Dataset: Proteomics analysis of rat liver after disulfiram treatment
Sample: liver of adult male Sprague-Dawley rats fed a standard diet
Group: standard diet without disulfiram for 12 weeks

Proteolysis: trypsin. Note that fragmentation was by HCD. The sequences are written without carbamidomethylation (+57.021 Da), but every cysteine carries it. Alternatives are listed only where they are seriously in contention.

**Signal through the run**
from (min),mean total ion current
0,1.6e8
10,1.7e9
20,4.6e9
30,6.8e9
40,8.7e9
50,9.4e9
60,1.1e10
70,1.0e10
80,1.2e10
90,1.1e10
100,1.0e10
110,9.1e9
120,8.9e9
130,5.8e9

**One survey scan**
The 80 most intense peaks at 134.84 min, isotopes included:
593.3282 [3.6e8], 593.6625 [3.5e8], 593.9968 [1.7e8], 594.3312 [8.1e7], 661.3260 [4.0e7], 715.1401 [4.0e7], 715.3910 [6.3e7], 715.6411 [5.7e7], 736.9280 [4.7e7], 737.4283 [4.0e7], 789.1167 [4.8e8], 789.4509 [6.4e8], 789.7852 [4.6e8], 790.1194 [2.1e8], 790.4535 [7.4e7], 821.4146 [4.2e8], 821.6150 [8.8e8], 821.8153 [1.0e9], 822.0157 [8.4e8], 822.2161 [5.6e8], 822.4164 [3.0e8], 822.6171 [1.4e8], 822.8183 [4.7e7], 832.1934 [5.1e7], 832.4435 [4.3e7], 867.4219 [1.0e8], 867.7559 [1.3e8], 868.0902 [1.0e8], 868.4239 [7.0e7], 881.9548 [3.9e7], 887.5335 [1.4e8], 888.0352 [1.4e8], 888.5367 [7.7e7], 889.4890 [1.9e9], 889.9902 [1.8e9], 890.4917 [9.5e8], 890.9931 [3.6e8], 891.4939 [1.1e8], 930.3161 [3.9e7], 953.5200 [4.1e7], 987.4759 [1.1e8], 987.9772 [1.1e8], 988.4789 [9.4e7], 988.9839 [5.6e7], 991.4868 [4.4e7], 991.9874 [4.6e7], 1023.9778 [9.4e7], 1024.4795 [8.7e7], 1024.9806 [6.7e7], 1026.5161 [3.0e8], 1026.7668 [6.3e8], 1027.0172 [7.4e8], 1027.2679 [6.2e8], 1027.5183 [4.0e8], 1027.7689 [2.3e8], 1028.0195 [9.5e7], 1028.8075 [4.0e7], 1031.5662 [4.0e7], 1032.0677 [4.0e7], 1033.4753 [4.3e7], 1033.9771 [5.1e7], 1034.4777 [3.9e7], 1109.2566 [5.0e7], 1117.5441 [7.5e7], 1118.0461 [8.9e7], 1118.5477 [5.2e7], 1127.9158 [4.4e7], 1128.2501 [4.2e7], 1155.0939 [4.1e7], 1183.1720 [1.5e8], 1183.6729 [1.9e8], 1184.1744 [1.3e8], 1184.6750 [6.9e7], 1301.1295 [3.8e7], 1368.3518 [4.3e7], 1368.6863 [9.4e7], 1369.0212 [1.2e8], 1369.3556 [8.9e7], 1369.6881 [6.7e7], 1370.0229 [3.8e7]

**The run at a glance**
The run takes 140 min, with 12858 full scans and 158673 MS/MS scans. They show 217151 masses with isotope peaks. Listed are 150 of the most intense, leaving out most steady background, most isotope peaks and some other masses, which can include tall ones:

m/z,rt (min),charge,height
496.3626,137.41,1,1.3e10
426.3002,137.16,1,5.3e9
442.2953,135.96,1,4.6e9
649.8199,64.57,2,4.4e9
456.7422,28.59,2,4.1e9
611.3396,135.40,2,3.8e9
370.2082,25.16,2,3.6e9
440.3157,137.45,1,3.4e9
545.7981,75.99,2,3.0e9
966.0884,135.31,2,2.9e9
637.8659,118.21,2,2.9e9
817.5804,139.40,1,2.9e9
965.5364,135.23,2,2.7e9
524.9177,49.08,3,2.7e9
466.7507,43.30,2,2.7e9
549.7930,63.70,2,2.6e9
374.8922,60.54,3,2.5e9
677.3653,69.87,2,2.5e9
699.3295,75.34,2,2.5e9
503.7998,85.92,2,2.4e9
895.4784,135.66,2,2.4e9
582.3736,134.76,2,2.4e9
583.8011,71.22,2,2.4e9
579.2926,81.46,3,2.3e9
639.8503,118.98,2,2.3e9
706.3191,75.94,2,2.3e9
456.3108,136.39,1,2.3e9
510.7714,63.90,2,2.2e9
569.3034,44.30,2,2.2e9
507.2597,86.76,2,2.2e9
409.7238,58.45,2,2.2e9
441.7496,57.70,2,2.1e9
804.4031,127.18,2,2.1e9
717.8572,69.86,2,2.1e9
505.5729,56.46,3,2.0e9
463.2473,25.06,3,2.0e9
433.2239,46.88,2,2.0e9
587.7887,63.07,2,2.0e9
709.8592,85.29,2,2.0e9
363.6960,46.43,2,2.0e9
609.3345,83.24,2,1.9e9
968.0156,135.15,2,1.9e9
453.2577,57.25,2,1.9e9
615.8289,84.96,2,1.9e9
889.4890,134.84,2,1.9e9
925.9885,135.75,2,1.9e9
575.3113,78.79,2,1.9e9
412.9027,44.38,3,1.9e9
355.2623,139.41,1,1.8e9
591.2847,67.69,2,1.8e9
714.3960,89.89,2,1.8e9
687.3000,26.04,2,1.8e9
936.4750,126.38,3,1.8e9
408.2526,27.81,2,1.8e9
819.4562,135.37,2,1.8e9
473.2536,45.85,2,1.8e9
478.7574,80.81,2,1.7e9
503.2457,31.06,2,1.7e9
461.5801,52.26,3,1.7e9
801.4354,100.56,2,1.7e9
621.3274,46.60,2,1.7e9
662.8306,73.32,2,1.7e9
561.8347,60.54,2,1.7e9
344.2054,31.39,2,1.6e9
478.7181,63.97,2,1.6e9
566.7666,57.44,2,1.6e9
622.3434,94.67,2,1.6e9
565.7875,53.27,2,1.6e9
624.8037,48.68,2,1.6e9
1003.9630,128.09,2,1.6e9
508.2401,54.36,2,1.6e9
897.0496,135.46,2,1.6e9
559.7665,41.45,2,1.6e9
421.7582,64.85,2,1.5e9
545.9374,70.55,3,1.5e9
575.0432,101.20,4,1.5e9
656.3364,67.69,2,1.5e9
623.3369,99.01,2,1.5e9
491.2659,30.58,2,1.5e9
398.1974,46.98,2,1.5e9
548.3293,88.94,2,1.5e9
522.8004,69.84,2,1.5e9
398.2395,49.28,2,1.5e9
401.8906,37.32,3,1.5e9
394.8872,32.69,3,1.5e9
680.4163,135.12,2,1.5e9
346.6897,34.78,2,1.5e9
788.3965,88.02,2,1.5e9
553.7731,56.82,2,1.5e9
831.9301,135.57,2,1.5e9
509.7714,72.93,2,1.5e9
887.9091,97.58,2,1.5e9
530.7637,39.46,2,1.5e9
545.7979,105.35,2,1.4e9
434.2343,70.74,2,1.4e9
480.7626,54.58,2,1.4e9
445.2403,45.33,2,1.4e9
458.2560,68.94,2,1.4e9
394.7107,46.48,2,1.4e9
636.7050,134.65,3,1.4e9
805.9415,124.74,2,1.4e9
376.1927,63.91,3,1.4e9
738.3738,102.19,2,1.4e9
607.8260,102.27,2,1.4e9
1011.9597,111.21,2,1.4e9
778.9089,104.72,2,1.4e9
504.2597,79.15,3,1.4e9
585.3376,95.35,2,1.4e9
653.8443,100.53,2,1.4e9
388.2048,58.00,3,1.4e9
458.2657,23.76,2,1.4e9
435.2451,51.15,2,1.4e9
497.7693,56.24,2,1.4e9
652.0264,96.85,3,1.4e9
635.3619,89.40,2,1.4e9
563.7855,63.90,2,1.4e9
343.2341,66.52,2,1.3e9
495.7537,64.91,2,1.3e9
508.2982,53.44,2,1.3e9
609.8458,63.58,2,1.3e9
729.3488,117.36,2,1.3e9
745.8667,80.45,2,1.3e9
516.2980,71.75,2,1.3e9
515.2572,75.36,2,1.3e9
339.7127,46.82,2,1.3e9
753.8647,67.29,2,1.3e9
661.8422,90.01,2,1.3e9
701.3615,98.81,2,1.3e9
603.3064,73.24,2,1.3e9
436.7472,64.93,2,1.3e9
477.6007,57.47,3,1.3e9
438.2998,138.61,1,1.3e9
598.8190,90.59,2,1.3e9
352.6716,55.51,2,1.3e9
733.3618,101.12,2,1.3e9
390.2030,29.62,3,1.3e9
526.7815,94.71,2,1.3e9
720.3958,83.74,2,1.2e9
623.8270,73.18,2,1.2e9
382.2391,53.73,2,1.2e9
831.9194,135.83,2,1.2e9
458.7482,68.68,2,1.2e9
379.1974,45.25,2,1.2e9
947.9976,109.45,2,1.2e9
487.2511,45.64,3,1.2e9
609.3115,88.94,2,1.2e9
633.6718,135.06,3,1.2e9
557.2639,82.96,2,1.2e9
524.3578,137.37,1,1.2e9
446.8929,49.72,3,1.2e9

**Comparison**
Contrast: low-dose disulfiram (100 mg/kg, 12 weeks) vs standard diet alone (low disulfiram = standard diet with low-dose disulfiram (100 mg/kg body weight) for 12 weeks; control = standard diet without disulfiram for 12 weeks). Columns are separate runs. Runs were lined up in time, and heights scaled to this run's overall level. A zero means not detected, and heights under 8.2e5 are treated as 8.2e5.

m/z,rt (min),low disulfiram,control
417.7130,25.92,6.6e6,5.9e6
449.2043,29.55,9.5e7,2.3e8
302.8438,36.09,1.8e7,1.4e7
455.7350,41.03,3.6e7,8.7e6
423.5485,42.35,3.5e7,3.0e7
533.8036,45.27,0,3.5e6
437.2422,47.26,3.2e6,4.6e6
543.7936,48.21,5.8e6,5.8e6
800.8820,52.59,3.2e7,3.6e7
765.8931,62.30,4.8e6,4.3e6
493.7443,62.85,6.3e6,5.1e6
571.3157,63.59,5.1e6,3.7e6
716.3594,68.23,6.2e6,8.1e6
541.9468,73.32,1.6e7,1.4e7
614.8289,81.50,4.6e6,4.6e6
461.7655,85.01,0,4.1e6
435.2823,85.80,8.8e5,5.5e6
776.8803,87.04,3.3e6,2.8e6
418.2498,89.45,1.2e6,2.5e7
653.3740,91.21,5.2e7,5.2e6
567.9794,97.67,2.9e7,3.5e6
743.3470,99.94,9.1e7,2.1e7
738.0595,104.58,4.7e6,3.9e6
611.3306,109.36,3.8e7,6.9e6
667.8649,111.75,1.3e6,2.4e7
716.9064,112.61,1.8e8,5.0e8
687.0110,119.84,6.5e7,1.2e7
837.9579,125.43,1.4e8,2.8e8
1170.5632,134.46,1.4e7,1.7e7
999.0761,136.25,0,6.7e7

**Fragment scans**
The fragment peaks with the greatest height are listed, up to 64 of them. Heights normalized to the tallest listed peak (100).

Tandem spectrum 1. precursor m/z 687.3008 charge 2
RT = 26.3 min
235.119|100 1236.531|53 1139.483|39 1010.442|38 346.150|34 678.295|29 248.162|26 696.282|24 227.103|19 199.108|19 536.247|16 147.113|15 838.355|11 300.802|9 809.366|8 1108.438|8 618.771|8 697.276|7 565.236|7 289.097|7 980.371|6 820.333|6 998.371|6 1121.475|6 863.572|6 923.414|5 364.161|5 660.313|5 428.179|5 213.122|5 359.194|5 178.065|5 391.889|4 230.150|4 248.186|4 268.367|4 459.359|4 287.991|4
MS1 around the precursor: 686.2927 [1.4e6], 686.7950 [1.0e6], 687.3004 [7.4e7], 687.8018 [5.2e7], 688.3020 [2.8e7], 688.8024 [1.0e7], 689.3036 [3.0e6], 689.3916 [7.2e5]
Plausible peptides: {"HPESNLCCQTK": 0.99}
Fragment ions: 147.113 y1, 199.108 int PE-CO, 227.103 int PE, 230.150 y2-H2O, 235.119 b2, 248.162 y2, 289.097 int CQ, 346.150 b3-H2O, 359.194 y3-NH3, 364.161 b3, 428.179 int PESN, 536.247 y4, 565.236 b5, 618.771 y10 2+, 660.313 b6-H2O, 678.295 p-H2O 2+, 696.282 y5, 809.366 y6, 820.333 b7-H2O, 838.355 b7, 923.414 y7, 980.371 b8-H2O, 998.371 b8, 1010.442 y8, 1108.438 b9-H2O, 1121.475 y9-H2O, 1139.483 y9, 1236.531 y10

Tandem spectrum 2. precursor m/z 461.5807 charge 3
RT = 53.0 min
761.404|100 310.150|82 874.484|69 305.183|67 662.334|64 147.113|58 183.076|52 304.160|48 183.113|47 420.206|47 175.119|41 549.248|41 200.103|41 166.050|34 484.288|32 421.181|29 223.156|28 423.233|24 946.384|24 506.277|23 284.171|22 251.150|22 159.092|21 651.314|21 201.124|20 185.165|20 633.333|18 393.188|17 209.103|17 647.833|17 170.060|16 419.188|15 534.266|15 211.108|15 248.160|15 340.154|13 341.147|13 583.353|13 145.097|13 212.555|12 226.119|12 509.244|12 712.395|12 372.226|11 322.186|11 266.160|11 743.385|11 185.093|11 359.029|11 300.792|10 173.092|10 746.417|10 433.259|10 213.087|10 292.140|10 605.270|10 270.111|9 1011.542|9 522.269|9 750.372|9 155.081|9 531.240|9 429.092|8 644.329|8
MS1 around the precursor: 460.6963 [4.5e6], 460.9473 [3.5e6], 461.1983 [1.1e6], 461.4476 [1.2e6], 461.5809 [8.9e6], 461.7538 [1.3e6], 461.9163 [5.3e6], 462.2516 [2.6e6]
Plausible peptides: {"AQTAHIVLEDGTK": 0.99}
Fragment ions: 145.097 int TA-CO, 147.113 y1, 155.081 int TA-H2O, 173.092 int TA, 183.076 b2-NH3, 200.103 b2, 209.103 int AH, 223.156 int HI-CO, 248.160 y2, 251.150 int HI, 292.140 int TAH-H2O, 305.183 y3, 310.150 int TAH, 322.186 int AHI, 420.206 y4, 423.233 int TAHI, 506.277 y9 2+, 509.244 b5, 531.240 y5-H2O, 549.248 y5, 644.329 y6-H2O, 647.833 y12-NH3 2+, 662.334 y6, 743.385 y7-H2O, 761.404 y7, 874.484 y8, 1011.542 y9

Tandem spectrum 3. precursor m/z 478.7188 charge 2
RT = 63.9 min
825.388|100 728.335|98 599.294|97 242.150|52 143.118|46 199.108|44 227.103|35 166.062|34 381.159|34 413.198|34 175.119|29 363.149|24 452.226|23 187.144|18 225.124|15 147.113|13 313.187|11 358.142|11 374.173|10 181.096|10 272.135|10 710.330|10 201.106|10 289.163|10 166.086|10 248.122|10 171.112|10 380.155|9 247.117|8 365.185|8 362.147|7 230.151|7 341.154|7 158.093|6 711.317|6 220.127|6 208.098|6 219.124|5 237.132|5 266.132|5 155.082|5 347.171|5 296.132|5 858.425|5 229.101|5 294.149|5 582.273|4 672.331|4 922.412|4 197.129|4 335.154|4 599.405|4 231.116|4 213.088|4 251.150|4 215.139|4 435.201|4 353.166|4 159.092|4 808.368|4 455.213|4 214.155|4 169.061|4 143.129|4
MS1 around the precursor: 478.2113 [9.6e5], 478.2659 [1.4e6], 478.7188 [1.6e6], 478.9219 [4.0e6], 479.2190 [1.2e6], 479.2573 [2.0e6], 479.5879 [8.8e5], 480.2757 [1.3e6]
Plausible peptides: {"MPEFYNR": 0.99}
Fragment ions: 158.093 y1-NH3, 175.119 y1, 199.108 int PE-CO, 201.106 a2, 227.103 int PE, 229.101 b2, 272.135 y2-NH3, 289.163 y2, 358.142 b3, 374.173 int PEF, 413.198 y6 2+, 435.201 y3-NH3, 452.226 y3, 582.273 y4-NH3, 599.294 y4, 710.330 y5-H2O, 711.317 y5-NH3, 728.335 y5, 808.368 y6-NH3, 825.388 y6

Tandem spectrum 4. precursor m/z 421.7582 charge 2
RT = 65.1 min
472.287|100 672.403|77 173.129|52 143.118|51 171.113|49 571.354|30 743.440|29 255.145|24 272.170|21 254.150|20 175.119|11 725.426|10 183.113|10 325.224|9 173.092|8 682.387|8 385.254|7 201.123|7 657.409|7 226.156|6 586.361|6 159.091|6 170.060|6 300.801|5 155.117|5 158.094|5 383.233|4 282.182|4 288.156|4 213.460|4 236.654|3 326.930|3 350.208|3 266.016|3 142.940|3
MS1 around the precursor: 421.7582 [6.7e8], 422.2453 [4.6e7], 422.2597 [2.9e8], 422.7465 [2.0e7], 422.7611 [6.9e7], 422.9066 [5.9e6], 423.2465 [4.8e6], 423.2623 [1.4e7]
Plausible peptides: {"VATVSLPR": 0.99}
Fragment ions: 143.118 a2, 158.094 y1-NH3, 171.113 b2, 173.092 int AT, 173.129 int TV-CO, 175.119 y1, 183.113 int TV-H2O, 201.123 int TV, 254.150 b3-H2O, 255.145 y2-NH3, 272.170 y2, 288.156 int TVS, 385.254 y3, 472.287 y4, 672.403 y6, 725.426 y7-H2O, 743.440 y7

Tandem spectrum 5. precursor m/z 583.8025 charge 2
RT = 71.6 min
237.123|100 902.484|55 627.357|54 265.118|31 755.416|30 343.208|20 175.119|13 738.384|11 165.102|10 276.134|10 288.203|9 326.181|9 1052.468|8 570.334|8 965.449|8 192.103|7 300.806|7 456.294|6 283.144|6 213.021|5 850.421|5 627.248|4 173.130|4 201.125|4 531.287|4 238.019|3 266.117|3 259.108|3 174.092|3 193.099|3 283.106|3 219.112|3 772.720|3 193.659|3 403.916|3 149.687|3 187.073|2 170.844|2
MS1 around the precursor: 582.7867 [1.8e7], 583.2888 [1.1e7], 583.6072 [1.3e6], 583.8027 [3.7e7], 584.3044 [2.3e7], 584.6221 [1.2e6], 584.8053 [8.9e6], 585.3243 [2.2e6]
Plausible peptides: {"TYFQGNLPAR": 0.99}
Fragment ions: 175.119 y1, 237.123 a2, 265.118 b2, 276.134 int FQ, 326.181 y3-NH3, 343.208 y3, 456.294 y4, 570.334 y5, 627.357 y6, 738.384 y7-NH3, 755.416 y7, 902.484 y8

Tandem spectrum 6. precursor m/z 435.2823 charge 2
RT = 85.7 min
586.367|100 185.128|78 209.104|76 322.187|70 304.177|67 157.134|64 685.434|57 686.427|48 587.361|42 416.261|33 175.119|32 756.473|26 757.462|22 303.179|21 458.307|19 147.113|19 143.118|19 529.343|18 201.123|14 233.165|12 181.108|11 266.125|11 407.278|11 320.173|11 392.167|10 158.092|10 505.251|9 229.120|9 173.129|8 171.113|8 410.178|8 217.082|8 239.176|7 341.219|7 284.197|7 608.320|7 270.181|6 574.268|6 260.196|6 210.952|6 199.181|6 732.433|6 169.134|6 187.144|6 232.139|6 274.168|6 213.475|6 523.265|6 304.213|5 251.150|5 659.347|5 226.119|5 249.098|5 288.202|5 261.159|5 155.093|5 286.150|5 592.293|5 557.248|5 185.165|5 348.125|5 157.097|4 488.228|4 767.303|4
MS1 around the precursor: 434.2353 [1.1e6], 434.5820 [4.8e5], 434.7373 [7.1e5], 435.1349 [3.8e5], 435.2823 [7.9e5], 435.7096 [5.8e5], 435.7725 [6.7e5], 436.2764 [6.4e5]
Plausible peptides: {"LAVGLIAGR": 0.99}
Fragment ions: 143.118 int AV-CO, 157.097 int VG, 157.134 a2, 158.092 y1-NH3, 171.113 int AV, 175.119 y1, 185.128 b2, 232.139 y2, 270.181 int VGL, 284.197 b3, 286.150 y3-NH3, 303.179 y3, 341.219 b4, 416.261 y4, 529.343 y5, 586.367 y6, 685.434 y7, 756.473 y8

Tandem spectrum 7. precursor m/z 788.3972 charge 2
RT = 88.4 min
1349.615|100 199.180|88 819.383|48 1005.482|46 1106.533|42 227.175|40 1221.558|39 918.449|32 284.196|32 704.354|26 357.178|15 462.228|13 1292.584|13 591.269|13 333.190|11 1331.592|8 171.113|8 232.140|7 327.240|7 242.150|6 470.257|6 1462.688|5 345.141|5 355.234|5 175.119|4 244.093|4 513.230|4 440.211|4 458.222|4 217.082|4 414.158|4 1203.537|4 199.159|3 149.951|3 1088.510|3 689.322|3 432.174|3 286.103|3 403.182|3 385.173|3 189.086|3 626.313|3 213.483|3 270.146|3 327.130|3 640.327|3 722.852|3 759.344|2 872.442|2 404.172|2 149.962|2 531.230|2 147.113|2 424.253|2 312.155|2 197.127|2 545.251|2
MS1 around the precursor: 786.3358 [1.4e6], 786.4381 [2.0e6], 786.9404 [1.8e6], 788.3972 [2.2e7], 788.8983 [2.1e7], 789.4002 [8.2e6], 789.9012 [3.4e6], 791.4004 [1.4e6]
Plausible peptides: {"ILGADTSVDLEETGR": 0.99}
Fragment ions: 171.113 int LG, 175.119 y1, 189.086 int TS, 199.180 a2, 217.082 int DT, 227.175 b2, 232.140 y2, 242.150 int LGA, 244.093 int GAD, 284.196 b3, 327.240 a4, 333.190 y3, 345.141 int GADT, 355.234 b4, 357.178 int LGAD, 403.182 int DTSV, 462.228 y4, 470.257 b5, 545.251 y10-NH3 2+, 591.269 y5, 640.327 b7-H2O, 704.354 y6, 722.852 y14-H2O 2+, 819.383 y7, 872.442 b9, 918.449 y8, 1005.482 y9, 1088.510 y10-H2O, 1106.533 y10, 1203.537 y11-H2O, 1221.558 y11, 1292.584 y12, 1331.592 y13-H2O, 1349.615 y13, 1462.688 y14

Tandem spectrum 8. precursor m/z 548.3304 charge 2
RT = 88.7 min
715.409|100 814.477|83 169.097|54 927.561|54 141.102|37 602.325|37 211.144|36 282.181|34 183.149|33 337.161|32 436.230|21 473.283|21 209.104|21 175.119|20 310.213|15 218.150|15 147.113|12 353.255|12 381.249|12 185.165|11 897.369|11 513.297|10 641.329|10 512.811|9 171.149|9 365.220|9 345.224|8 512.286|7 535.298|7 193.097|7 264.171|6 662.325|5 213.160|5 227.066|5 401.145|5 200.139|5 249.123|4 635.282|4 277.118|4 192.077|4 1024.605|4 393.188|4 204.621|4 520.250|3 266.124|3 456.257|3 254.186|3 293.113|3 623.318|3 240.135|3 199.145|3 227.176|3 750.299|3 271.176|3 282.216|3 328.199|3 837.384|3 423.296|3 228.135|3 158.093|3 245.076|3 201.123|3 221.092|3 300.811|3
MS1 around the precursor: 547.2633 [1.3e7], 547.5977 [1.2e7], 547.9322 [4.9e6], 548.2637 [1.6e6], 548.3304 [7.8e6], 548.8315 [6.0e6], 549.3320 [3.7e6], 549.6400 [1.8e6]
Plausible peptides: {"APLVLEQGLR": 0.99}
Fragment ions: 141.102 a2, 158.093 y1-NH3, 169.097 b2, 175.119 y1, 183.149 int PL-CO, 185.165 int LV-CO, 211.144 int PL, 213.160 int LV, 254.186 a3, 264.171 b3-H2O, 271.176 y2-NH3, 282.181 b3, 310.213 int PLV, 328.199 y3-NH3, 345.224 y3, 353.255 a4, 381.249 b4, 423.296 int PLVL, 456.257 y4-NH3, 473.283 y4, 512.811 y9 2+, 602.325 y5, 715.409 y6, 814.477 y7, 927.561 y8, 1024.605 y9

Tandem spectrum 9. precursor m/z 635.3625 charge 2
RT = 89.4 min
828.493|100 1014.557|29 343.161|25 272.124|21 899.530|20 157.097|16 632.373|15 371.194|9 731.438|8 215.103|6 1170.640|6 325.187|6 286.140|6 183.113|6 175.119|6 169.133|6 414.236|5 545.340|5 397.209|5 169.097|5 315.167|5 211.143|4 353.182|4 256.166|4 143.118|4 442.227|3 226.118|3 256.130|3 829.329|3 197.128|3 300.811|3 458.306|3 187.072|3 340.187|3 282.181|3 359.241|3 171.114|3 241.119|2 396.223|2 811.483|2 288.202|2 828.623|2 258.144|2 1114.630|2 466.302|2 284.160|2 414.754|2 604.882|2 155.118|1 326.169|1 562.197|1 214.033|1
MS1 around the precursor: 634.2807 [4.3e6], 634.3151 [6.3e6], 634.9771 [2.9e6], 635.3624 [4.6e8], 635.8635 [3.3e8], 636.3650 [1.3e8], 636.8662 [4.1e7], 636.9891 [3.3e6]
Plausible peptides: {"VGVDAPVSSVALR": 0.99}
Fragment ions: 143.118 int VA-CO, 157.097 b2, 169.097 int AP, 169.133 int PV-CO, 171.114 int VA, 175.119 y1, 187.072 int DA, 197.128 int PV, 215.103 int VD, 256.166 b3, 258.144 int SVA, 272.124 int GVD, 284.160 int PVS, 286.140 int VDA, 288.202 y2, 343.161 int GVDA, 353.182 b4-H2O, 359.241 y3, 371.194 b4, 414.236 a5, 414.754 y8 2+, 442.227 b5, 458.306 y4, 545.340 y5, 632.373 y6, 731.438 y7, 828.493 y8, 899.530 y9, 1014.557 y10, 1170.640 y12

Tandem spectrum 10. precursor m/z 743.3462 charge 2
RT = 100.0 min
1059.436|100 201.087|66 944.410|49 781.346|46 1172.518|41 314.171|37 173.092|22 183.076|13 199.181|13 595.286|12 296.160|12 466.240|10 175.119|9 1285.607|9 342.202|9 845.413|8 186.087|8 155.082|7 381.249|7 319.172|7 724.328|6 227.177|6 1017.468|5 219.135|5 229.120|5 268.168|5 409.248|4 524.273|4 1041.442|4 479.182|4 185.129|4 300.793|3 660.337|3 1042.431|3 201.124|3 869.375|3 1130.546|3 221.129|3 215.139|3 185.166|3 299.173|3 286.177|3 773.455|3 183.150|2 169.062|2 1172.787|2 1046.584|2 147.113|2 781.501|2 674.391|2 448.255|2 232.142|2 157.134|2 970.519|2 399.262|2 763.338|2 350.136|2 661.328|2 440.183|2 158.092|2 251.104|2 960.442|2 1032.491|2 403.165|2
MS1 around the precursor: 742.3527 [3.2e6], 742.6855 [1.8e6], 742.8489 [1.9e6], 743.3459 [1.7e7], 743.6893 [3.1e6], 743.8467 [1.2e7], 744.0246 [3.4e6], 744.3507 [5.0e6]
Plausible peptides: {"EALIDYGEEFSGR": 0.99}
Fragment ions: 157.134 int AL-CO, 158.092 y1-NH3, 173.092 a2, 175.119 y1, 183.076 b2-H2O, 185.129 int AL, 199.181 int LI-CO, 201.087 b2, 201.124 int ID-CO, 227.177 int LI, 229.120 int ID, 232.142 y2, 286.177 a3, 296.160 b3-H2O, 314.171 b3, 319.172 y3, 342.202 int LID, 350.136 int YGE, 409.248 b4-H2O, 466.240 y4, 524.273 b5-H2O, 595.286 y5, 724.328 y6, 763.338 y7-H2O, 781.346 y7, 944.410 y8, 1059.436 y9, 1172.518 y10, 1285.607 y11

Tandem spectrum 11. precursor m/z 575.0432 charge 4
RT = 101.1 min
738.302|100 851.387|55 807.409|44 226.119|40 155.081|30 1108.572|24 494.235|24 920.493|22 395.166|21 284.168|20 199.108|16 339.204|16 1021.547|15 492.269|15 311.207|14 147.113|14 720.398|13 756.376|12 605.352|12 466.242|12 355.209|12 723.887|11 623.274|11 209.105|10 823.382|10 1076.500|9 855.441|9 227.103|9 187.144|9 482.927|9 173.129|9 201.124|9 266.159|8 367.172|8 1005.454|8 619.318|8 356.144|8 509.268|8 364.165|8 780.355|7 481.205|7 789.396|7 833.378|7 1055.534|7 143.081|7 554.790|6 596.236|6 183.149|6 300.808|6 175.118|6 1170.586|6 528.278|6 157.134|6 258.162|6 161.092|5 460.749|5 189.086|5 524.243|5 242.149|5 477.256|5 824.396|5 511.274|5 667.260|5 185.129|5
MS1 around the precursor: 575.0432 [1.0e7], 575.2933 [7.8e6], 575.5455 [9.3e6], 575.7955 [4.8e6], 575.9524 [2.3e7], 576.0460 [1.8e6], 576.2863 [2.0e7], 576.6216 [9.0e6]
Plausible peptides: {"AADHVEDLPGALSTLSDLHAHK": 0.99}
Fragment ions: 143.081 b2, 147.113 y1, 155.081 int PG, 157.134 int AL-CO, 161.092 int ST-CO, 173.129 int LS-CO, 185.129 int AL, 189.086 int ST, 201.124 int LS, 209.105 int HA, 226.119 int PGA, 242.149 int GAL, 266.159 y2-H2O, 284.168 y2, 339.204 int LPGA, 355.209 y3, 367.172 a4, 395.166 b4, 460.749 y8 2+, 466.242 a5, 481.205 int DHVE, 482.927 y14 3+, 492.269 y4, 494.235 b5, 511.274 y9 2+, 554.790 y10 2+, 605.352 y5, 623.274 b6, 723.887 y14 2+, 738.302 b7, 789.396 b16 2+, 807.409 y7, 833.378 b8-H2O, 851.387 b8, 920.493 y8, 1005.454 b10, 1021.547 y9, 1076.500 b11, 1108.572 y10

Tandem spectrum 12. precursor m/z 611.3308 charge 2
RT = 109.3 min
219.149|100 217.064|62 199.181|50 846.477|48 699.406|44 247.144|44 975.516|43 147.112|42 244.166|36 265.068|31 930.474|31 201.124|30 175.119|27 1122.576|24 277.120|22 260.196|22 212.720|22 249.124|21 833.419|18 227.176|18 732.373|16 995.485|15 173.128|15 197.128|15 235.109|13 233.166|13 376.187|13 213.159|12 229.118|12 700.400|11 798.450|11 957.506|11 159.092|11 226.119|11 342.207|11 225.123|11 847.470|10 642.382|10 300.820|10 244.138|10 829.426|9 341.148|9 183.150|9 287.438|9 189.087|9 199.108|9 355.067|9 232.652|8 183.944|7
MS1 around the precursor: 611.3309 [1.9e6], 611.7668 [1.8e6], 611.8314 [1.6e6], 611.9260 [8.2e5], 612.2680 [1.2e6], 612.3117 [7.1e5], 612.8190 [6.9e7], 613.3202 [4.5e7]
Plausible peptides: {"VFEFGGPEVLK": 0.99}
Fragment ions: 147.112 y1, 219.149 a2, 247.144 b2, 260.196 y2, 341.148 int GGPE, 376.187 b3, 642.382 y6, 699.406 y7, 846.477 y8, 957.506 y9-H2O, 975.516 y9, 1122.576 y10

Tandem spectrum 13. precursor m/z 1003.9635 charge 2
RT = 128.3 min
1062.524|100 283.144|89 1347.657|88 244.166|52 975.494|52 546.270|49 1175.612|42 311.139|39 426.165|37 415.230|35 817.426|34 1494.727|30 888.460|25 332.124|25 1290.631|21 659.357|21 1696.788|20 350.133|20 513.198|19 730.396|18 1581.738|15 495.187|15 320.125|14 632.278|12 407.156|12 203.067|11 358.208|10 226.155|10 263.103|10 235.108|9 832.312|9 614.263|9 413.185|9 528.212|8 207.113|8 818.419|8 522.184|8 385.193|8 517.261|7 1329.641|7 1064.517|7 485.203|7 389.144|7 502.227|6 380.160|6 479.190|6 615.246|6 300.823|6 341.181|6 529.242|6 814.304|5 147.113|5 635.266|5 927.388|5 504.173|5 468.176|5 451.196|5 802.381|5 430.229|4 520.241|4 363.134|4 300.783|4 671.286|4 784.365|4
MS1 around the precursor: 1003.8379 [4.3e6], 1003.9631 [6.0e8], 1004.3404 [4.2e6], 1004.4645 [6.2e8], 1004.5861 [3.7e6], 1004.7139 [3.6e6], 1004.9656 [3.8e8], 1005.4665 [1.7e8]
Plausible peptides: {"YFDSFGDLSSASAIMGNPK": 0.99}
Fragment ions: 147.113 y1, 203.067 int DS, 207.113 int SF-CO, 226.155 y2-H2O, 235.108 int SF, 244.166 y2, 263.103 int FD, 283.144 a2, 311.139 b2, 320.125 int FGD, 332.124 int FDS-H2O, 341.181 y3-NH3, 350.133 int FDS, 358.208 y3, 407.156 int DSFG, 415.230 y4, 426.165 b3, 485.203 a4, 495.187 b4-H2O, 513.198 b4, 529.242 y5-NH3, 546.270 y5, 659.357 y6, 730.396 y7, 814.304 b7-H2O, 817.426 y8, 832.312 b7, 888.460 y9, 927.388 b8-H2O, 975.494 y10, 1062.524 y11, 1175.612 y12, 1290.631 y13, 1329.641 y14-H2O, 1347.657 y14, 1494.727 y15, 1696.788 y17

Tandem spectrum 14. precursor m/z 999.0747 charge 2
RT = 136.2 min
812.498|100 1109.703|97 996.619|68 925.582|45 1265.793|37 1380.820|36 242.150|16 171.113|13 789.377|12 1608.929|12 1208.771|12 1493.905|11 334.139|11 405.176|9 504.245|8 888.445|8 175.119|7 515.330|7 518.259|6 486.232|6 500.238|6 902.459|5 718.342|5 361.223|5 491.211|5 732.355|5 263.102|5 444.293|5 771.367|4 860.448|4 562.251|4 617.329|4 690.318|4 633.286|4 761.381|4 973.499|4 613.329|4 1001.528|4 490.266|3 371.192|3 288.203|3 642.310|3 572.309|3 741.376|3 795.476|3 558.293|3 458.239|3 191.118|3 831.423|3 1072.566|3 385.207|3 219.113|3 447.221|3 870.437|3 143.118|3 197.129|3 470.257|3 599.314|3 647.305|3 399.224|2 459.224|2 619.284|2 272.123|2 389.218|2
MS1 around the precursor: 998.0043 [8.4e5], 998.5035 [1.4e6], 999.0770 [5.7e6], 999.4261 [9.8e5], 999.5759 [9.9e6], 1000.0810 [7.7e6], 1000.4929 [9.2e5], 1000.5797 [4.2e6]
Plausible peptides: {"VAAFDLDGVLALPSIAGVLR": 0.99}
Fragment ions: 143.118 a2, 171.113 b2, 175.119 y1, 191.118 int AF-CO, 219.113 int AF, 242.150 b3, 263.102 int FD, 272.123 int DGV, 288.203 y2, 334.139 int AFD, 361.223 a4, 385.207 int LDGV, 389.218 b4, 405.176 int AAFD, 444.293 y4, 447.221 int AFDL, 486.232 b5-H2O, 491.211 int FDLD, 504.245 b5, 515.330 y5, 599.314 b6-H2O, 617.329 b6, 732.355 b7, 761.381 a8, 771.367 b8-H2O, 789.377 b8, 795.476 y8-NH3, 812.498 y8, 860.448 a9, 870.437 b9-H2O, 888.445 b9, 925.582 y9, 996.619 y10, 1001.528 b10, 1072.566 b11, 1109.703 y11, 1208.771 y12, 1265.793 y13, 1380.820 y14, 1493.905 y15, 1608.929 y16

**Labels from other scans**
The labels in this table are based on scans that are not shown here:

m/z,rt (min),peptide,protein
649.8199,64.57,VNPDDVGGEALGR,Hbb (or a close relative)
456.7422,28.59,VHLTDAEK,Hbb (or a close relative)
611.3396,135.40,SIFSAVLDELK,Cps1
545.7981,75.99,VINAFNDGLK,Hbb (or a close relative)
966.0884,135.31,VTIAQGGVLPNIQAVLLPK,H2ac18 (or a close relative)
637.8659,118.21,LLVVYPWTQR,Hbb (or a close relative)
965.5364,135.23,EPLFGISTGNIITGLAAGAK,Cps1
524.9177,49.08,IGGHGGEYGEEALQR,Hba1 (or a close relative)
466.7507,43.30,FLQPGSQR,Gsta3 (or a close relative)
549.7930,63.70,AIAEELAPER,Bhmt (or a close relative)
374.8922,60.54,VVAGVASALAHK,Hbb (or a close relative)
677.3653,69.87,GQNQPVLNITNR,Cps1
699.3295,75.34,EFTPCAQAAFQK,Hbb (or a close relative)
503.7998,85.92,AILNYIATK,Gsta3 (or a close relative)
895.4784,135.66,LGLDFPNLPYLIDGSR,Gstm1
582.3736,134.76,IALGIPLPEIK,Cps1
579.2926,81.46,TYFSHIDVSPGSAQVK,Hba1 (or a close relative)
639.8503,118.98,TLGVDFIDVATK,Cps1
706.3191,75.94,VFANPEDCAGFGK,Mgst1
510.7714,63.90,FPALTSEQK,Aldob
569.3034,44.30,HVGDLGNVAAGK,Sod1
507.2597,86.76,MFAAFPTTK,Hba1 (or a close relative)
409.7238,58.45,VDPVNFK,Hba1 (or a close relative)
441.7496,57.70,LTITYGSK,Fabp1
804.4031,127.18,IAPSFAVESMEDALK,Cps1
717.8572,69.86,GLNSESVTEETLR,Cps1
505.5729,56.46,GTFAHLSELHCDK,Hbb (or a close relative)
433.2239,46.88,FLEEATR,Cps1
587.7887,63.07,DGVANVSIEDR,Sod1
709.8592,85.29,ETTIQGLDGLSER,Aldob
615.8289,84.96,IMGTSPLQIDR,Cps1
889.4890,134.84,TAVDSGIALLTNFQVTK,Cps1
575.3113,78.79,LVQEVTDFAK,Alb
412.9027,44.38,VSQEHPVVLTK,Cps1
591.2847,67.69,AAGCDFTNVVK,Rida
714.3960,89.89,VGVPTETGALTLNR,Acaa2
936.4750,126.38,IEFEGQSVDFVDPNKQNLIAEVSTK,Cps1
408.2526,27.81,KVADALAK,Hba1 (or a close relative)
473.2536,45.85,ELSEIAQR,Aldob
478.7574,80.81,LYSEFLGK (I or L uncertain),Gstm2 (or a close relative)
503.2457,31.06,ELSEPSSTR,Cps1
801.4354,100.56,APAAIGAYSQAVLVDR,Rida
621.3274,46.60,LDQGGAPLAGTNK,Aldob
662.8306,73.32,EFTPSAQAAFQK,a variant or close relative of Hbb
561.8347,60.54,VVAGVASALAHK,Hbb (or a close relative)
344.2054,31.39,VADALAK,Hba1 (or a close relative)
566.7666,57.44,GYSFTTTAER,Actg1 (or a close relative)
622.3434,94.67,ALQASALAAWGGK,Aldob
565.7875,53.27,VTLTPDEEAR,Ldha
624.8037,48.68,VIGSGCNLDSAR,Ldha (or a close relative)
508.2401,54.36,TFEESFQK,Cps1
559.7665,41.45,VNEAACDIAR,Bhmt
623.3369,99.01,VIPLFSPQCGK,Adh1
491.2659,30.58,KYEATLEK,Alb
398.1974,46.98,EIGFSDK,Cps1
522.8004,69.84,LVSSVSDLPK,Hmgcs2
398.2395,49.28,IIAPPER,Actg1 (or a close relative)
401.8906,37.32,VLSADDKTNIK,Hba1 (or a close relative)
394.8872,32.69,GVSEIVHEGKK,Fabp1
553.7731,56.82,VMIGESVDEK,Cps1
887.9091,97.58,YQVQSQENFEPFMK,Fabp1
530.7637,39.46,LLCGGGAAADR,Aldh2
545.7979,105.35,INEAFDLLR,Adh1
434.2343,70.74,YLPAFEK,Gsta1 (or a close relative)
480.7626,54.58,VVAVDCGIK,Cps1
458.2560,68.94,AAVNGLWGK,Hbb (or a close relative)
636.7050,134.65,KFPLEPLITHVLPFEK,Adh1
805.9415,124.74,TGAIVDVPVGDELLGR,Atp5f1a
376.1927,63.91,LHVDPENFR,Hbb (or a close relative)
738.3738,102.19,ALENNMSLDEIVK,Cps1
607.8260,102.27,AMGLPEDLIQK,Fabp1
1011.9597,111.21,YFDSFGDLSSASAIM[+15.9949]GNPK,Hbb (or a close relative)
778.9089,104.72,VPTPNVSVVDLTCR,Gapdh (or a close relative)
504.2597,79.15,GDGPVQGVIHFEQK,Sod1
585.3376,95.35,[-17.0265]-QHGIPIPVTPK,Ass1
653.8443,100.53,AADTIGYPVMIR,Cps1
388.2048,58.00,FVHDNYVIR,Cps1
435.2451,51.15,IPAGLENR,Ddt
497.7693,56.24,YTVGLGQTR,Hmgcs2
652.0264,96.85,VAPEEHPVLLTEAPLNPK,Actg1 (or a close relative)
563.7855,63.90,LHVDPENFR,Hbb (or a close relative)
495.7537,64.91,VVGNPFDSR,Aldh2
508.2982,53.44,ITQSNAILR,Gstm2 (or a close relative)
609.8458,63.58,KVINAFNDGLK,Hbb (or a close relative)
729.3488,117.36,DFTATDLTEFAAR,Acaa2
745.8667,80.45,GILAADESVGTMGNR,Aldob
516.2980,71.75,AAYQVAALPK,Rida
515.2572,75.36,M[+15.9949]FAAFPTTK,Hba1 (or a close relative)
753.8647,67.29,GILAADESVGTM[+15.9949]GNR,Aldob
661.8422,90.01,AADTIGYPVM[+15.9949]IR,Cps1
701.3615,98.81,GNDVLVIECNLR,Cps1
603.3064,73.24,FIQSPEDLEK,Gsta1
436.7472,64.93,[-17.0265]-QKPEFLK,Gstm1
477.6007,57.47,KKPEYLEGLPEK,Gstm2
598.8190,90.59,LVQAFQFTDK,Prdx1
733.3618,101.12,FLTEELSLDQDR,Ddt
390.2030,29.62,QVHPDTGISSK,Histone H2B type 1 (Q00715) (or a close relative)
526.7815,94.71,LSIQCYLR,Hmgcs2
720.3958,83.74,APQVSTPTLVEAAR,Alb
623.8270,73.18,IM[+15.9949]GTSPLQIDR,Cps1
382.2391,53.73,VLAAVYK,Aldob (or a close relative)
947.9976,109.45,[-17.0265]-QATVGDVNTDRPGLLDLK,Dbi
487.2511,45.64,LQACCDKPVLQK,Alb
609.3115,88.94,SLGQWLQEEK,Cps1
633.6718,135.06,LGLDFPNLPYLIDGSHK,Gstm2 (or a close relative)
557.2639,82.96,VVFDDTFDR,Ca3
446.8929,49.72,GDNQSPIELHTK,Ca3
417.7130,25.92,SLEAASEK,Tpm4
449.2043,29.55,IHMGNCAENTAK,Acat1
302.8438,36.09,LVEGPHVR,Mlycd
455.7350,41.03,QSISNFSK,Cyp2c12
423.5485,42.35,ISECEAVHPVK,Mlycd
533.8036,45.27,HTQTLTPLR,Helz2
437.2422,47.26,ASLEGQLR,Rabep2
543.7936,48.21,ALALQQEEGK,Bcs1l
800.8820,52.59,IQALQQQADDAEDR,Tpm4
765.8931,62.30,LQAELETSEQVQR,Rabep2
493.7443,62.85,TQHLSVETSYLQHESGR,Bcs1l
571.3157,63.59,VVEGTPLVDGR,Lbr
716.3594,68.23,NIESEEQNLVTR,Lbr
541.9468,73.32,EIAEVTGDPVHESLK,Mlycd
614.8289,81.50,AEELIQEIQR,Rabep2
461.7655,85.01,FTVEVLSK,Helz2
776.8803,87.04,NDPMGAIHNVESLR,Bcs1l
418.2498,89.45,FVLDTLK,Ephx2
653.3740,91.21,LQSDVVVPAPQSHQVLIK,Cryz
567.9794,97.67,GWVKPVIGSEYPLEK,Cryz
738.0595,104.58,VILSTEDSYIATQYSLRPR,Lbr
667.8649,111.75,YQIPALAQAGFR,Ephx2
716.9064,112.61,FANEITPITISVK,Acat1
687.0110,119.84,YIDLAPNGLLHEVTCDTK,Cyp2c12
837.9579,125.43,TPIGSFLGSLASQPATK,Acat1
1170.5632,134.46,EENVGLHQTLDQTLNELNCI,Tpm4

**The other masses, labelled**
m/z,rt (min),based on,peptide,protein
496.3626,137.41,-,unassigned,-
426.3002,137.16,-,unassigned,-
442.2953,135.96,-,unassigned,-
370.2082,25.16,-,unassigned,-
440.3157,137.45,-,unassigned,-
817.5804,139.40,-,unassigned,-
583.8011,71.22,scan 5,TYFQGNLPAR,Rida
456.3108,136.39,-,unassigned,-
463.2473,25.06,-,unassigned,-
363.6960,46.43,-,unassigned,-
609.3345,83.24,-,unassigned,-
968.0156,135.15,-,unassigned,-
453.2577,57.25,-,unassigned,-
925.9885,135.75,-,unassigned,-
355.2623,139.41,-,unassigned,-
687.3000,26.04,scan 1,HPESNLCCQTK,Adh1
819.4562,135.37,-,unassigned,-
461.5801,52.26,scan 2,AQTAHIVLEDGTK,Cps1
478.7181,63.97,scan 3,MPEFYNR,Ass1
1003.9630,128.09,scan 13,YFDSFGDLSSASAIMGNPK,Hbb (or a close relative)
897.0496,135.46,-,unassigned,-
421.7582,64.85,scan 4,VATVSLPR,"Trypsin (P00761) of Sus scrofa, a contaminant"
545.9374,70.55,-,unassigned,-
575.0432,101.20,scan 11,AADHVEDLPGALSTLSDLHAHK,Hba1 (or a close relative)
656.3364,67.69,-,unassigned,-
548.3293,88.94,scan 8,APLVLEQGLR,Hmgcs2
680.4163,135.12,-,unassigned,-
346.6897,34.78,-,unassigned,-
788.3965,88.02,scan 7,ILGADTSVDLEETGR,Atp5f1a
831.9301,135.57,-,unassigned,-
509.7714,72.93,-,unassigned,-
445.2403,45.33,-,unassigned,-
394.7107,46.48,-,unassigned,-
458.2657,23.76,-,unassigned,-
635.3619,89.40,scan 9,VGVDAPVSSVALR,Rgn
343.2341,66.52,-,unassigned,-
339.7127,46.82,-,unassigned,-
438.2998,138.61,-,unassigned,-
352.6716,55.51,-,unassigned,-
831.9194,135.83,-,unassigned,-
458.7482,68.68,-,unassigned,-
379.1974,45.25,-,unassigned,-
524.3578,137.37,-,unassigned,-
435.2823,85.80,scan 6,LAVGLIAGR,Helz2
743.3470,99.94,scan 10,EALIDYGEEFSGR,Cyp2c12
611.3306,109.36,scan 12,VFEFGGPEVLK,Cryz
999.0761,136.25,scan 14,VAAFDLDGVLALPSIAGVLR,Ephx2

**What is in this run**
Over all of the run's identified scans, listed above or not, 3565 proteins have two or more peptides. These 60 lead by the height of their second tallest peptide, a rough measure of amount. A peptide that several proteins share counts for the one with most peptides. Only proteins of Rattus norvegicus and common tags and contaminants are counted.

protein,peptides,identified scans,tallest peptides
"Hemoglobin subunit beta-1 (Hbb, P02091)",80,553,4.4e9 4.1e9 3.0e9
"Carbamoyl-phosphate synthase [ammonia], mitochondrial (Cps1, P07756)",254,1311,3.8e9 2.7e9 2.5e9
"Glutathione S-transferase alpha-3 (Gsta3, P04904)",31,155,2.7e9 2.4e9 1.2e9
"Hemoglobin subunit alpha-1/2 (Hba1, P01946)",65,347,2.7e9 2.3e9 2.2e9
"Fructose-bisphosphate aldolase B (Aldob, P00884)",67,343,2.2e9 2.0e9 1.8e9
"Superoxide dismutase [Cu-Zn] (Sod1, P07632)",24,141,2.2e9 2.0e9 1.4e9
"2-iminobutanoate/2-iminopropanoate deaminase (Rida, P52759)",19,79,2.4e9 1.8e9 1.7e9
"Betaine--homocysteine S-methyltransferase 1 (Bhmt, O09171)",61,244,2.6e9 1.6e9 1.5e9
"Actin, cytoplasmic 2 (Actg1, P63259)",56,239,1.9e9 1.6e9 1.5e9
"L-lactate dehydrogenase A chain (Ldha, P04642)",37,116,1.6e9 1.6e9 8.5e8
"Albumin (Alb, P02770)",83,278,1.9e9 1.5e9 1.2e9
"Hydroxymethylglutaryl-CoA synthase, mitochondrial (Hmgcs2, P22791)",60,266,1.5e9 1.5e9 1.4e9
"Fatty acid-binding protein, liver (Fabp1, P02692)",32,238,2.1e9 1.5e9 1.5e9
"Alcohol dehydrogenase 1 (Adh1, P06757)",47,147,1.8e9 1.5e9 1.4e9
"ATP synthase F(1) complex subunit alpha, mitochondrial (Atp5f1a, P15999)",62,213,1.5e9 1.4e9 1.2e9
"Argininosuccinate synthase (Ass1, P09034)",49,195,1.6e9 1.4e9 1.2e9
"3-ketoacyl-CoA thiolase, mitochondrial (Acaa2, P13437)",63,260,1.8e9 1.3e9 1.1e9
"Aldehyde dehydrogenase, mitochondrial (Aldh2, P11884)",67,191,1.5e9 1.3e9 1.2e9
"Glutathione S-transferase Mu 2 (Gstm2, P08010)",37,183,1.7e9 1.3e9 1.3e9
"Glutathione S-transferase Mu 1 (Gstm1, P04905)",33,177,2.4e9 1.3e9 1.0e9
Histone H2B type 1 (Q00715),19,73,1.3e9 1.3e9 1.1e9
"Glutathione S-transferase alpha-1 (Gsta1, P00502)",16,68,1.4e9 1.3e9 1.2e9
"D-dopachrome decarboxylase (Ddt, P80254)",18,57,1.4e9 1.3e9 1.2e9
"Carbonic anhydrase 3 (Ca3, P14141)",36,131,1.2e9 1.2e9 8.5e8
"ATP synthase F(1) complex catalytic subunit beta, mitochondrial (Atp5f1b, P10719)",65,265,1.1e9 1.1e9 9.5e8
"Catalase (Cat, P04762)",65,231,1.1e9 1.1e9 9.3e8
"Glyceraldehyde-3-phosphate dehydrogenase (Gapdh, P04797)",52,206,1.4e9 1.1e9 1.0e9
"Thiosulfate sulfurtransferase (Tst, P24329)",24,70,1.1e9 1.1e9 8.3e8
"Cytochrome b5 (Cyb5a, P00173)",19,57,1.2e9 1.1e9 9.0e8
"Histone H2A type 2-A (H2ac18, P0CC09) (or a close relative)",8,26,2.9e9 1.1e9 1.2e8
"Aspartate aminotransferase, mitochondrial (Got2, P00507)",50,121,1.2e9 1.0e9 7.0e8
"Histone H4 (H4c2, P62804)",13,52,1.1e9 1.0e9 9.9e8
"Hydroxyacyl-coenzyme A dehydrogenase, mitochondrial (Hadh, Q9WVK7)",31,81,1.0e9 9.9e8 6.7e8
"Methylmalonate-semialdehyde/malonate-semialdehyde dehydrogenase [acylating], mitochondrial (Aldh6a1, Q02253)",55,211,1.0e9 9.7e8 8.2e8
"Glutamate dehydrogenase 1, mitochondrial (Glud1, P10860)",67,262,1.1e9 9.2e8 9.2e8
"Elongation factor 1-alpha 1 (Eef1a1, P62630)",37,136,1.3e9 8.9e8 7.4e8
"Peroxiredoxin-1 (Prdx1, Q63716)",19,70,1.3e9 8.8e8 8.6e8
"Acyl-CoA-binding protein (Dbi, P11030)",17,94,1.2e9 8.5e8 8.4e8
"Fructose-1,6-bisphosphatase 1 (Fbp1, P19112)",34,103,8.2e8 8.1e8 4.7e8
"Arginase-1 (Arg1, P07824)",51,157,8.7e8 8.0e8 6.9e8
"Malate dehydrogenase, mitochondrial (Mdh2, P04636)",32,95,8.5e8 7.9e8 7.2e8
Histone H3.1 (Q6LED0),9,17,9.2e8 7.8e8 3.1e8
"60 kDa heat shock protein, mitochondrial (Hspd1, P63039)",71,199,8.1e8 7.7e8 6.6e8
"10 kDa heat shock protein, mitochondrial (Hspe1, P26772)",17,48,1.1e9 7.7e8 5.4e8
"Ornithine transcarbamylase, mitochondrial (Otc, P00481)",37,165,8.6e8 7.6e8 7.0e8
"UDP-glucuronosyltransferase 2B17 (Ugt2b17, P08542)",48,103,1.1e9 7.5e8 7.3e8
Hemoglobin subunit beta-2 (P11517),6,41,9.3e8 7.5e8 9.3e6
"Adenosylhomocysteinase (Ahcy, P10760)",35,95,7.9e8 7.1e8 5.8e8
"Aldo-keto reductase family 1 member D1 (Akr1d1, P31210)",42,108,8.6e8 7.0e8 6.9e8
"Malate dehydrogenase, cytoplasmic (Mdh1, O88989)",19,46,7.1e8 7.0e8 5.0e8
"3-alpha-hydroxysteroid dehydrogenase (Akr1c9, P23457)",33,71,1.0e9 6.9e8 4.7e8
"Long-chain-fatty-acid--CoA ligase 1 (Acsl1, P18163)",52,201,6.9e8 6.8e8 5.6e8
"Cytochrome P450 2C11 (Cyp2c11, P08683)",48,122,7.4e8 6.8e8 6.5e8
"Peptidyl-prolyl cis-trans isomerase A (Ppia, P10111)",18,71,7.1e8 6.8e8 4.3e8
"Keratin, type II cytoskeletal 8 (Krt8, Q10758)",58,154,7.1e8 6.7e8 5.9e8
"Cystathionine gamma-lyase (Cth, P18757)",36,94,8.6e8 6.7e8 6.6e8
"Fumarylacetoacetase (Fah, P25093)",29,101,7.0e8 6.5e8 6.3e8
"Catechol O-methyltransferase (Comt, P22734)",21,67,6.7e8 6.3e8 4.2e8
"Delta-1-pyrroline-5-carboxylate dehydrogenase, mitochondrial (Aldh4a1, P0C2X9)",41,115,8.0e8 6.2e8 5.4e8
"Glycerol-3-phosphate dehydrogenase [NAD(+)], cytoplasmic (Gpd1, O35077)",35,101,7.0e8 5.9e8 5.4e8

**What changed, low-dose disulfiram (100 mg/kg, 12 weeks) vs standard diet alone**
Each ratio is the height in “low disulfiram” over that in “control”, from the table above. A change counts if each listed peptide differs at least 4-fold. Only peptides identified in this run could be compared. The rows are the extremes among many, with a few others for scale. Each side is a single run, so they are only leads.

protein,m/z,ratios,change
"Quinone oxidoreductase (Cryz, Q6AYT0)","611.3306, 653.3740, 567.9794","5.5, 10, 8.3",up in low disulfiram
"Cytochrome P450 2C12, female-specific (Cyp2c12, P11510)","743.3470, 687.0110, 455.7350","4.3, 5.4, 4.1",up in low disulfiram
"Delta(14)-sterol reductase LBR (Lbr, A6JGK3)","716.3594, 738.0595, 571.3157","0.77, 1.2, 1.4",no clear difference
"Mitochondrial chaperone BCS1 (Bcs1l, A6JVV4)","543.7936, 493.7443, 776.8803","1, 1.2, 1.2",no clear difference
"Malonyl-CoA decarboxylase, mitochondrial (Mlycd, Q920F5)","423.5485, 302.8438, 541.9468","1.2, 1.3, 1.1",no clear difference
"Rab GTPase-binding effector protein 2 (Rabep2, Q62835)","614.8289, 437.2422, 765.8931","1, 0.7, 1.1",no clear difference
"Tropomyosin alpha-4 chain (Tpm4, P09495)","800.8820, 1170.5632, 417.7130","0.89, 0.82, 1.1",no clear difference
"Acetyl-CoA acetyltransferase, mitochondrial (Acat1, P17764)","716.9064, 837.9579, 449.2043","0.36, 0.5, 0.41",no clear difference
"3'-5' exoribonuclease HELZ2 (Helz2, D4ADC2)","435.2823, 461.7655, 533.8036","0.16, under 0.2, under 0.23",down in low disulfiram
"Bifunctional epoxide hydrolase 2 (Ephx2, P80299)","999.0761, 418.2498, 667.8649","under 0.012, 0.048, 0.054",down in low disulfiram

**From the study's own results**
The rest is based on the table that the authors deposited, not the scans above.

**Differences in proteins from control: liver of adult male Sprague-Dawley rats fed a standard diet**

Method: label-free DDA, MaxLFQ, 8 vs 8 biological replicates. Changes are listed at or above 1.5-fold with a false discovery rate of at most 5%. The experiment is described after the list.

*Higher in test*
Mt1 (Metallothionein-1): 61×, 8/8 agree; Mt2 (Metallothionein-2): 48×, 8/8 agree; Gsta5 (Glutathione S-transferase alpha-5): 14×, 8/8 agree; Cyp2b1 (Cytochrome P450 2B1): 7.5×, 8/8 agree; Cyp2b2 (Cytochrome P450 2B2): 6.1×, 8/8 agree; Akr7a3 (Aldo-keto reductase family 7 member A3): 5.5×, 8/8 agree; Ugt1a1: 4.2×, 8/8 agree; Aldh1a7 (Aldehyde dehydrogenase, cytosolic 1): 4.2×, 8/8 agree; Ugt2b1 (UDP-glucuronosyltransferase 2B1): 3.8×, 8/8 agree; Cryl1 (Lambda-crystallin homolog): 3.7×, 8/8 agree; Ugt1a1: 3.1×, 8/8 agree; Gsta2 (Glutathione S-transferase alpha-2): 2.8×, 8/8 agree; Akr1b8: 2.5×, 8/8 agree; Ces2h (Carboxylic ester hydrolase): 2.5×, 8/8 agree; Pir (Pirin): 2.4×, 8/8 agree; Nqo1 (NAD(P)H dehydrogenase [quinone] 1): 2.4×, 8/8 agree; Ephx1 (Epoxide hydrolase 1): 2.3×, 8/8 agree.
Ces2a (Pyrethroid hydrolase Ces2a): 2.3×, 8/8 agree; Cyp2c12 (Cytochrome P450 2C12, female-specific): 2.3×, 8/8 agree; Csad (Cysteine sulfinic acid decarboxylase): 2.2×, 8/8 agree; Aldh1a1 (Aldehyde dehydrogenase 1A1): 2.1×, 8/8 agree; Sqle (Squalene monooxygenase): 2×, 7/8 agree; Cyp2c6 (Cytochrome P450 2C6): 1.9×, 8/8 agree; Fdft1 (Squalene synthase): 1.9×, 8/8 agree; Sugct (Succinyl-CoA:glutarate CoA-transferase): 1.9×, 8/8 agree; Cyp51a1 (Lanosterol 14-alpha demethylase): 1.8×, 8/8 agree; Cyp1a2 (Cytochrome P450 1A2): 1.8×, 8/8 agree; Idi1 (Isopentenyl-diphosphate Delta-isomerase 1): 1.8×, 8/8 agree; Me1 (Malic enzyme): 1.8×, 7/8 agree; Apoa2 (Apolipoprotein A-II): 1.8×, 8/8 agree; Scp2 (Sterol carrier protein 2): 1.8×, 8/8 agree; Cbr1 (Carbonyl reductase [NADPH] 1): 1.8×, 8/8 agree; Chchd4 (Mitochondrial intermembrane space import and assembly protein 40): 1.7×, 8/8 agree; Gsta1 (Glutathione S-transferase alpha-1): 1.7×, 8/8 agree.
Abcc3 (ATP-binding cassette sub-family C member 3): 1.7×, 7/7 agree; Acat2 (Acetyl-CoA acetyltransferase, cytosolic): 1.7×, 8/8 agree; Q63010 (Liver carboxylesterase B-1): 1.7×, 8/8 agree; Gsr (Glutathione reductase): 1.7×, 8/8 agree; Chchd6 (MICOS complex subunit Mic25): 1.7×, 8/8 agree; Ugdh (UDP-glucose 6-dehydrogenase): 1.7×, 8/8 agree; Ces1c (Carboxylesterase 1C): 1.7×, 8/8 agree; Cnp (2',3'-cyclic-nucleotide 3'-phosphodiesterase): 1.7×, 8/8 agree; Slc22a1 (Solute carrier family 22 member 1): 1.7×, 8/8 agree; Cpq (Carboxypeptidase Q): 1.7×, 8/8 agree; Mgst2 (Microsomal glutathione S-transferase 2): 1.6×, 8/8 agree; Htatip2 (Protein HTATIP2): 1.6×, 8/8 agree; Gstm1 (Glutathione S-transferase Mu 1): 1.6×, 8/8 agree; Plin3 (Perilipin): 1.6×, 8/8 agree; Ehhadh (Peroxisomal bifunctional enzyme): 1.6×, 8/8 agree; Gstp1 (Glutathione S-transferase P): 1.6×, 8/8 agree; Acaa1a (3-ketoacyl-CoA thiolase A, peroxisomal): 1.6×, 8/8 agree.
Cyp8b1 (Cytochrome P450 family 8 subfamily B member 1): 1.6×, 8/8 agree; Apon: 1.6×, 8/8 agree; Entpd5 (Ectonucleoside triphosphate diphosphohydrolase 5): 1.6×, 8/8 agree; Pdf (Peptide deformylase): 1.6×, 6/6 agree; Cyp3a1 (Cytochrome P450 3A1): 1.6×, 8/8 agree; Ecpas (Ecm29 proteasome adaptor and scaffold): 1.5×, 8/8 agree; Cyp3a23-3a1 (Cytochrome P450 3A): 1.5×, 8/8 agree; Cdo1 (Cysteine dioxygenase type 1): 1.5×, 8/8 agree; Cyp4a10 (Cytochrome P450 4A10): 1.5×, 8/8 agree; Diablo (Diablo IAP-binding mitochondrial protein): 1.5×, 8/8 agree; Mvk (Mevalonate kinase): 1.5×, 8/8 agree; Amt (Aminomethyltransferase): 1.5×, 8/8 agree; Psmb5 (Proteasome subunit beta type-5): 1.5×, 8/8 agree; Ido2 (Indoleamine 2,3-dioxygenase 2): 1.5×, 8/8 agree; Mvd (Diphosphomevalonate decarboxylase): 1.5×, 8/8 agree.

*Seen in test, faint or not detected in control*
Acaa1b (3-ketoacyl-CoA thiolase B, peroxisomal): 7/8 replicates.

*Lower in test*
Acat1 (Acetyl-CoA acetyltransferase, mitochondrial): 3.2×, 8/8 agree; Cyp3a2 (Cytochrome P450 3A2): 2.8×, 8/8 agree; Phf11 (PHD finger protein 11): 2.4×, 5/5 agree; Acnat2 (Acyl-coenzyme A amino acid N-acyltransferase 2): 2.3×, 8/8 agree; Hadha (Trifunctional enzyme subunit alpha, mitochondrial): 2.3×, 8/8 agree; Aadac (Arylacetamide deacetylase): 2.2×, 8/8 agree; Hadhb (Trifunctional enzyme subunit beta, mitochondrial): 2.2×, 8/8 agree; Gusb (Beta-glucuronidase): 2.2×, 8/8 agree; Fmo5 (Flavin-containing monooxygenase 5): 2.2×, 8/8 agree; Ca3 (Carbonic anhydrase 3): 2.1×, 8/8 agree; Steap3 (Metalloreductase STEAP3): 2.1×, 8/8 agree.
Rup2l1 (Urinary protein 2): 1.9×, 8/8 agree; Fggy (FGGY carbohydrate kinase domain-containing protein): 1.9×, 8/8 agree; Gpt (Alanine aminotransferase 1): 1.8×, 7/8 agree; Cyp2e1 (Cytochrome P450 2E1): 1.8×, 8/8 agree; A0A0G2JUZ5: 1.7×, 8/8 agree; Gpt2 (alanine transaminase): 1.7×, 8/8 agree; Mtfr1l (Mitochondrial fission regulator 1-like): 1.7×, 8/8 agree; Anpep (Aminopeptidase N): 1.7×, 8/8 agree; Gls2 (Glutaminase liver isoform, mitochondrial): 1.7×, 8/8 agree; Gk (Glycerol kinase): 1.6×, 8/8 agree; Gpd2 (Glycerol-3-phosphate dehydrogenase, mitochondrial): 1.6×, 8/8 agree.
Tppp (Tubulin polymerization-promoting protein): 1.5×, 7/7 agree; Sult1c2a (Sulfotransferase 1C2A): 1.5×, 7/8 agree; Tymp (Thymidine phosphorylase): 1.5×, 8/8 agree; Gchfr (GTP cyclohydrolase 1 feedback regulatory protein): 1.5×, 8/8 agree; Aldh1b1 (Aldehyde dehydrogenase X, mitochondrial): 1.5×, 7/8 agree; Prodh2 (Hydroxyproline dehydrogenase): 1.5×, 8/8 agree.

What differed: high-dose disulfiram vs control diet. Male Sprague-Dawley rats were fed a standard diet with or without disulfiram at 200 mg/kg body weight for 12 weeks, and their liver proteomes were compared by label-free mass spectrometry. Disulfiram is an aldehyde dehydrogenase inhibitor used against alcohol dependence, although in mice in the same study it raised hepatic ALDH2 activity. Its metabolite diethyldithiocarbamate chelates metals such as copper and zinc.

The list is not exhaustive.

Metallothioneins 1 and 2 rise most steeply, alongside classic phase II and antioxidant-response enzymes such as Gsta5, Akr7a3, Nqo1 and Ephx1, and the phenobarbital-type P450s Cyp2b1 and Cyp2b2. Several cholesterol synthesis enzymes (Sqle, Fdft1, Cyp51a1, Idi1) also increase. Mitochondrial β-oxidation enzymes (Acat1, Hadha, Hadhb), Cyp3a2 and Cyp2e1 decrease.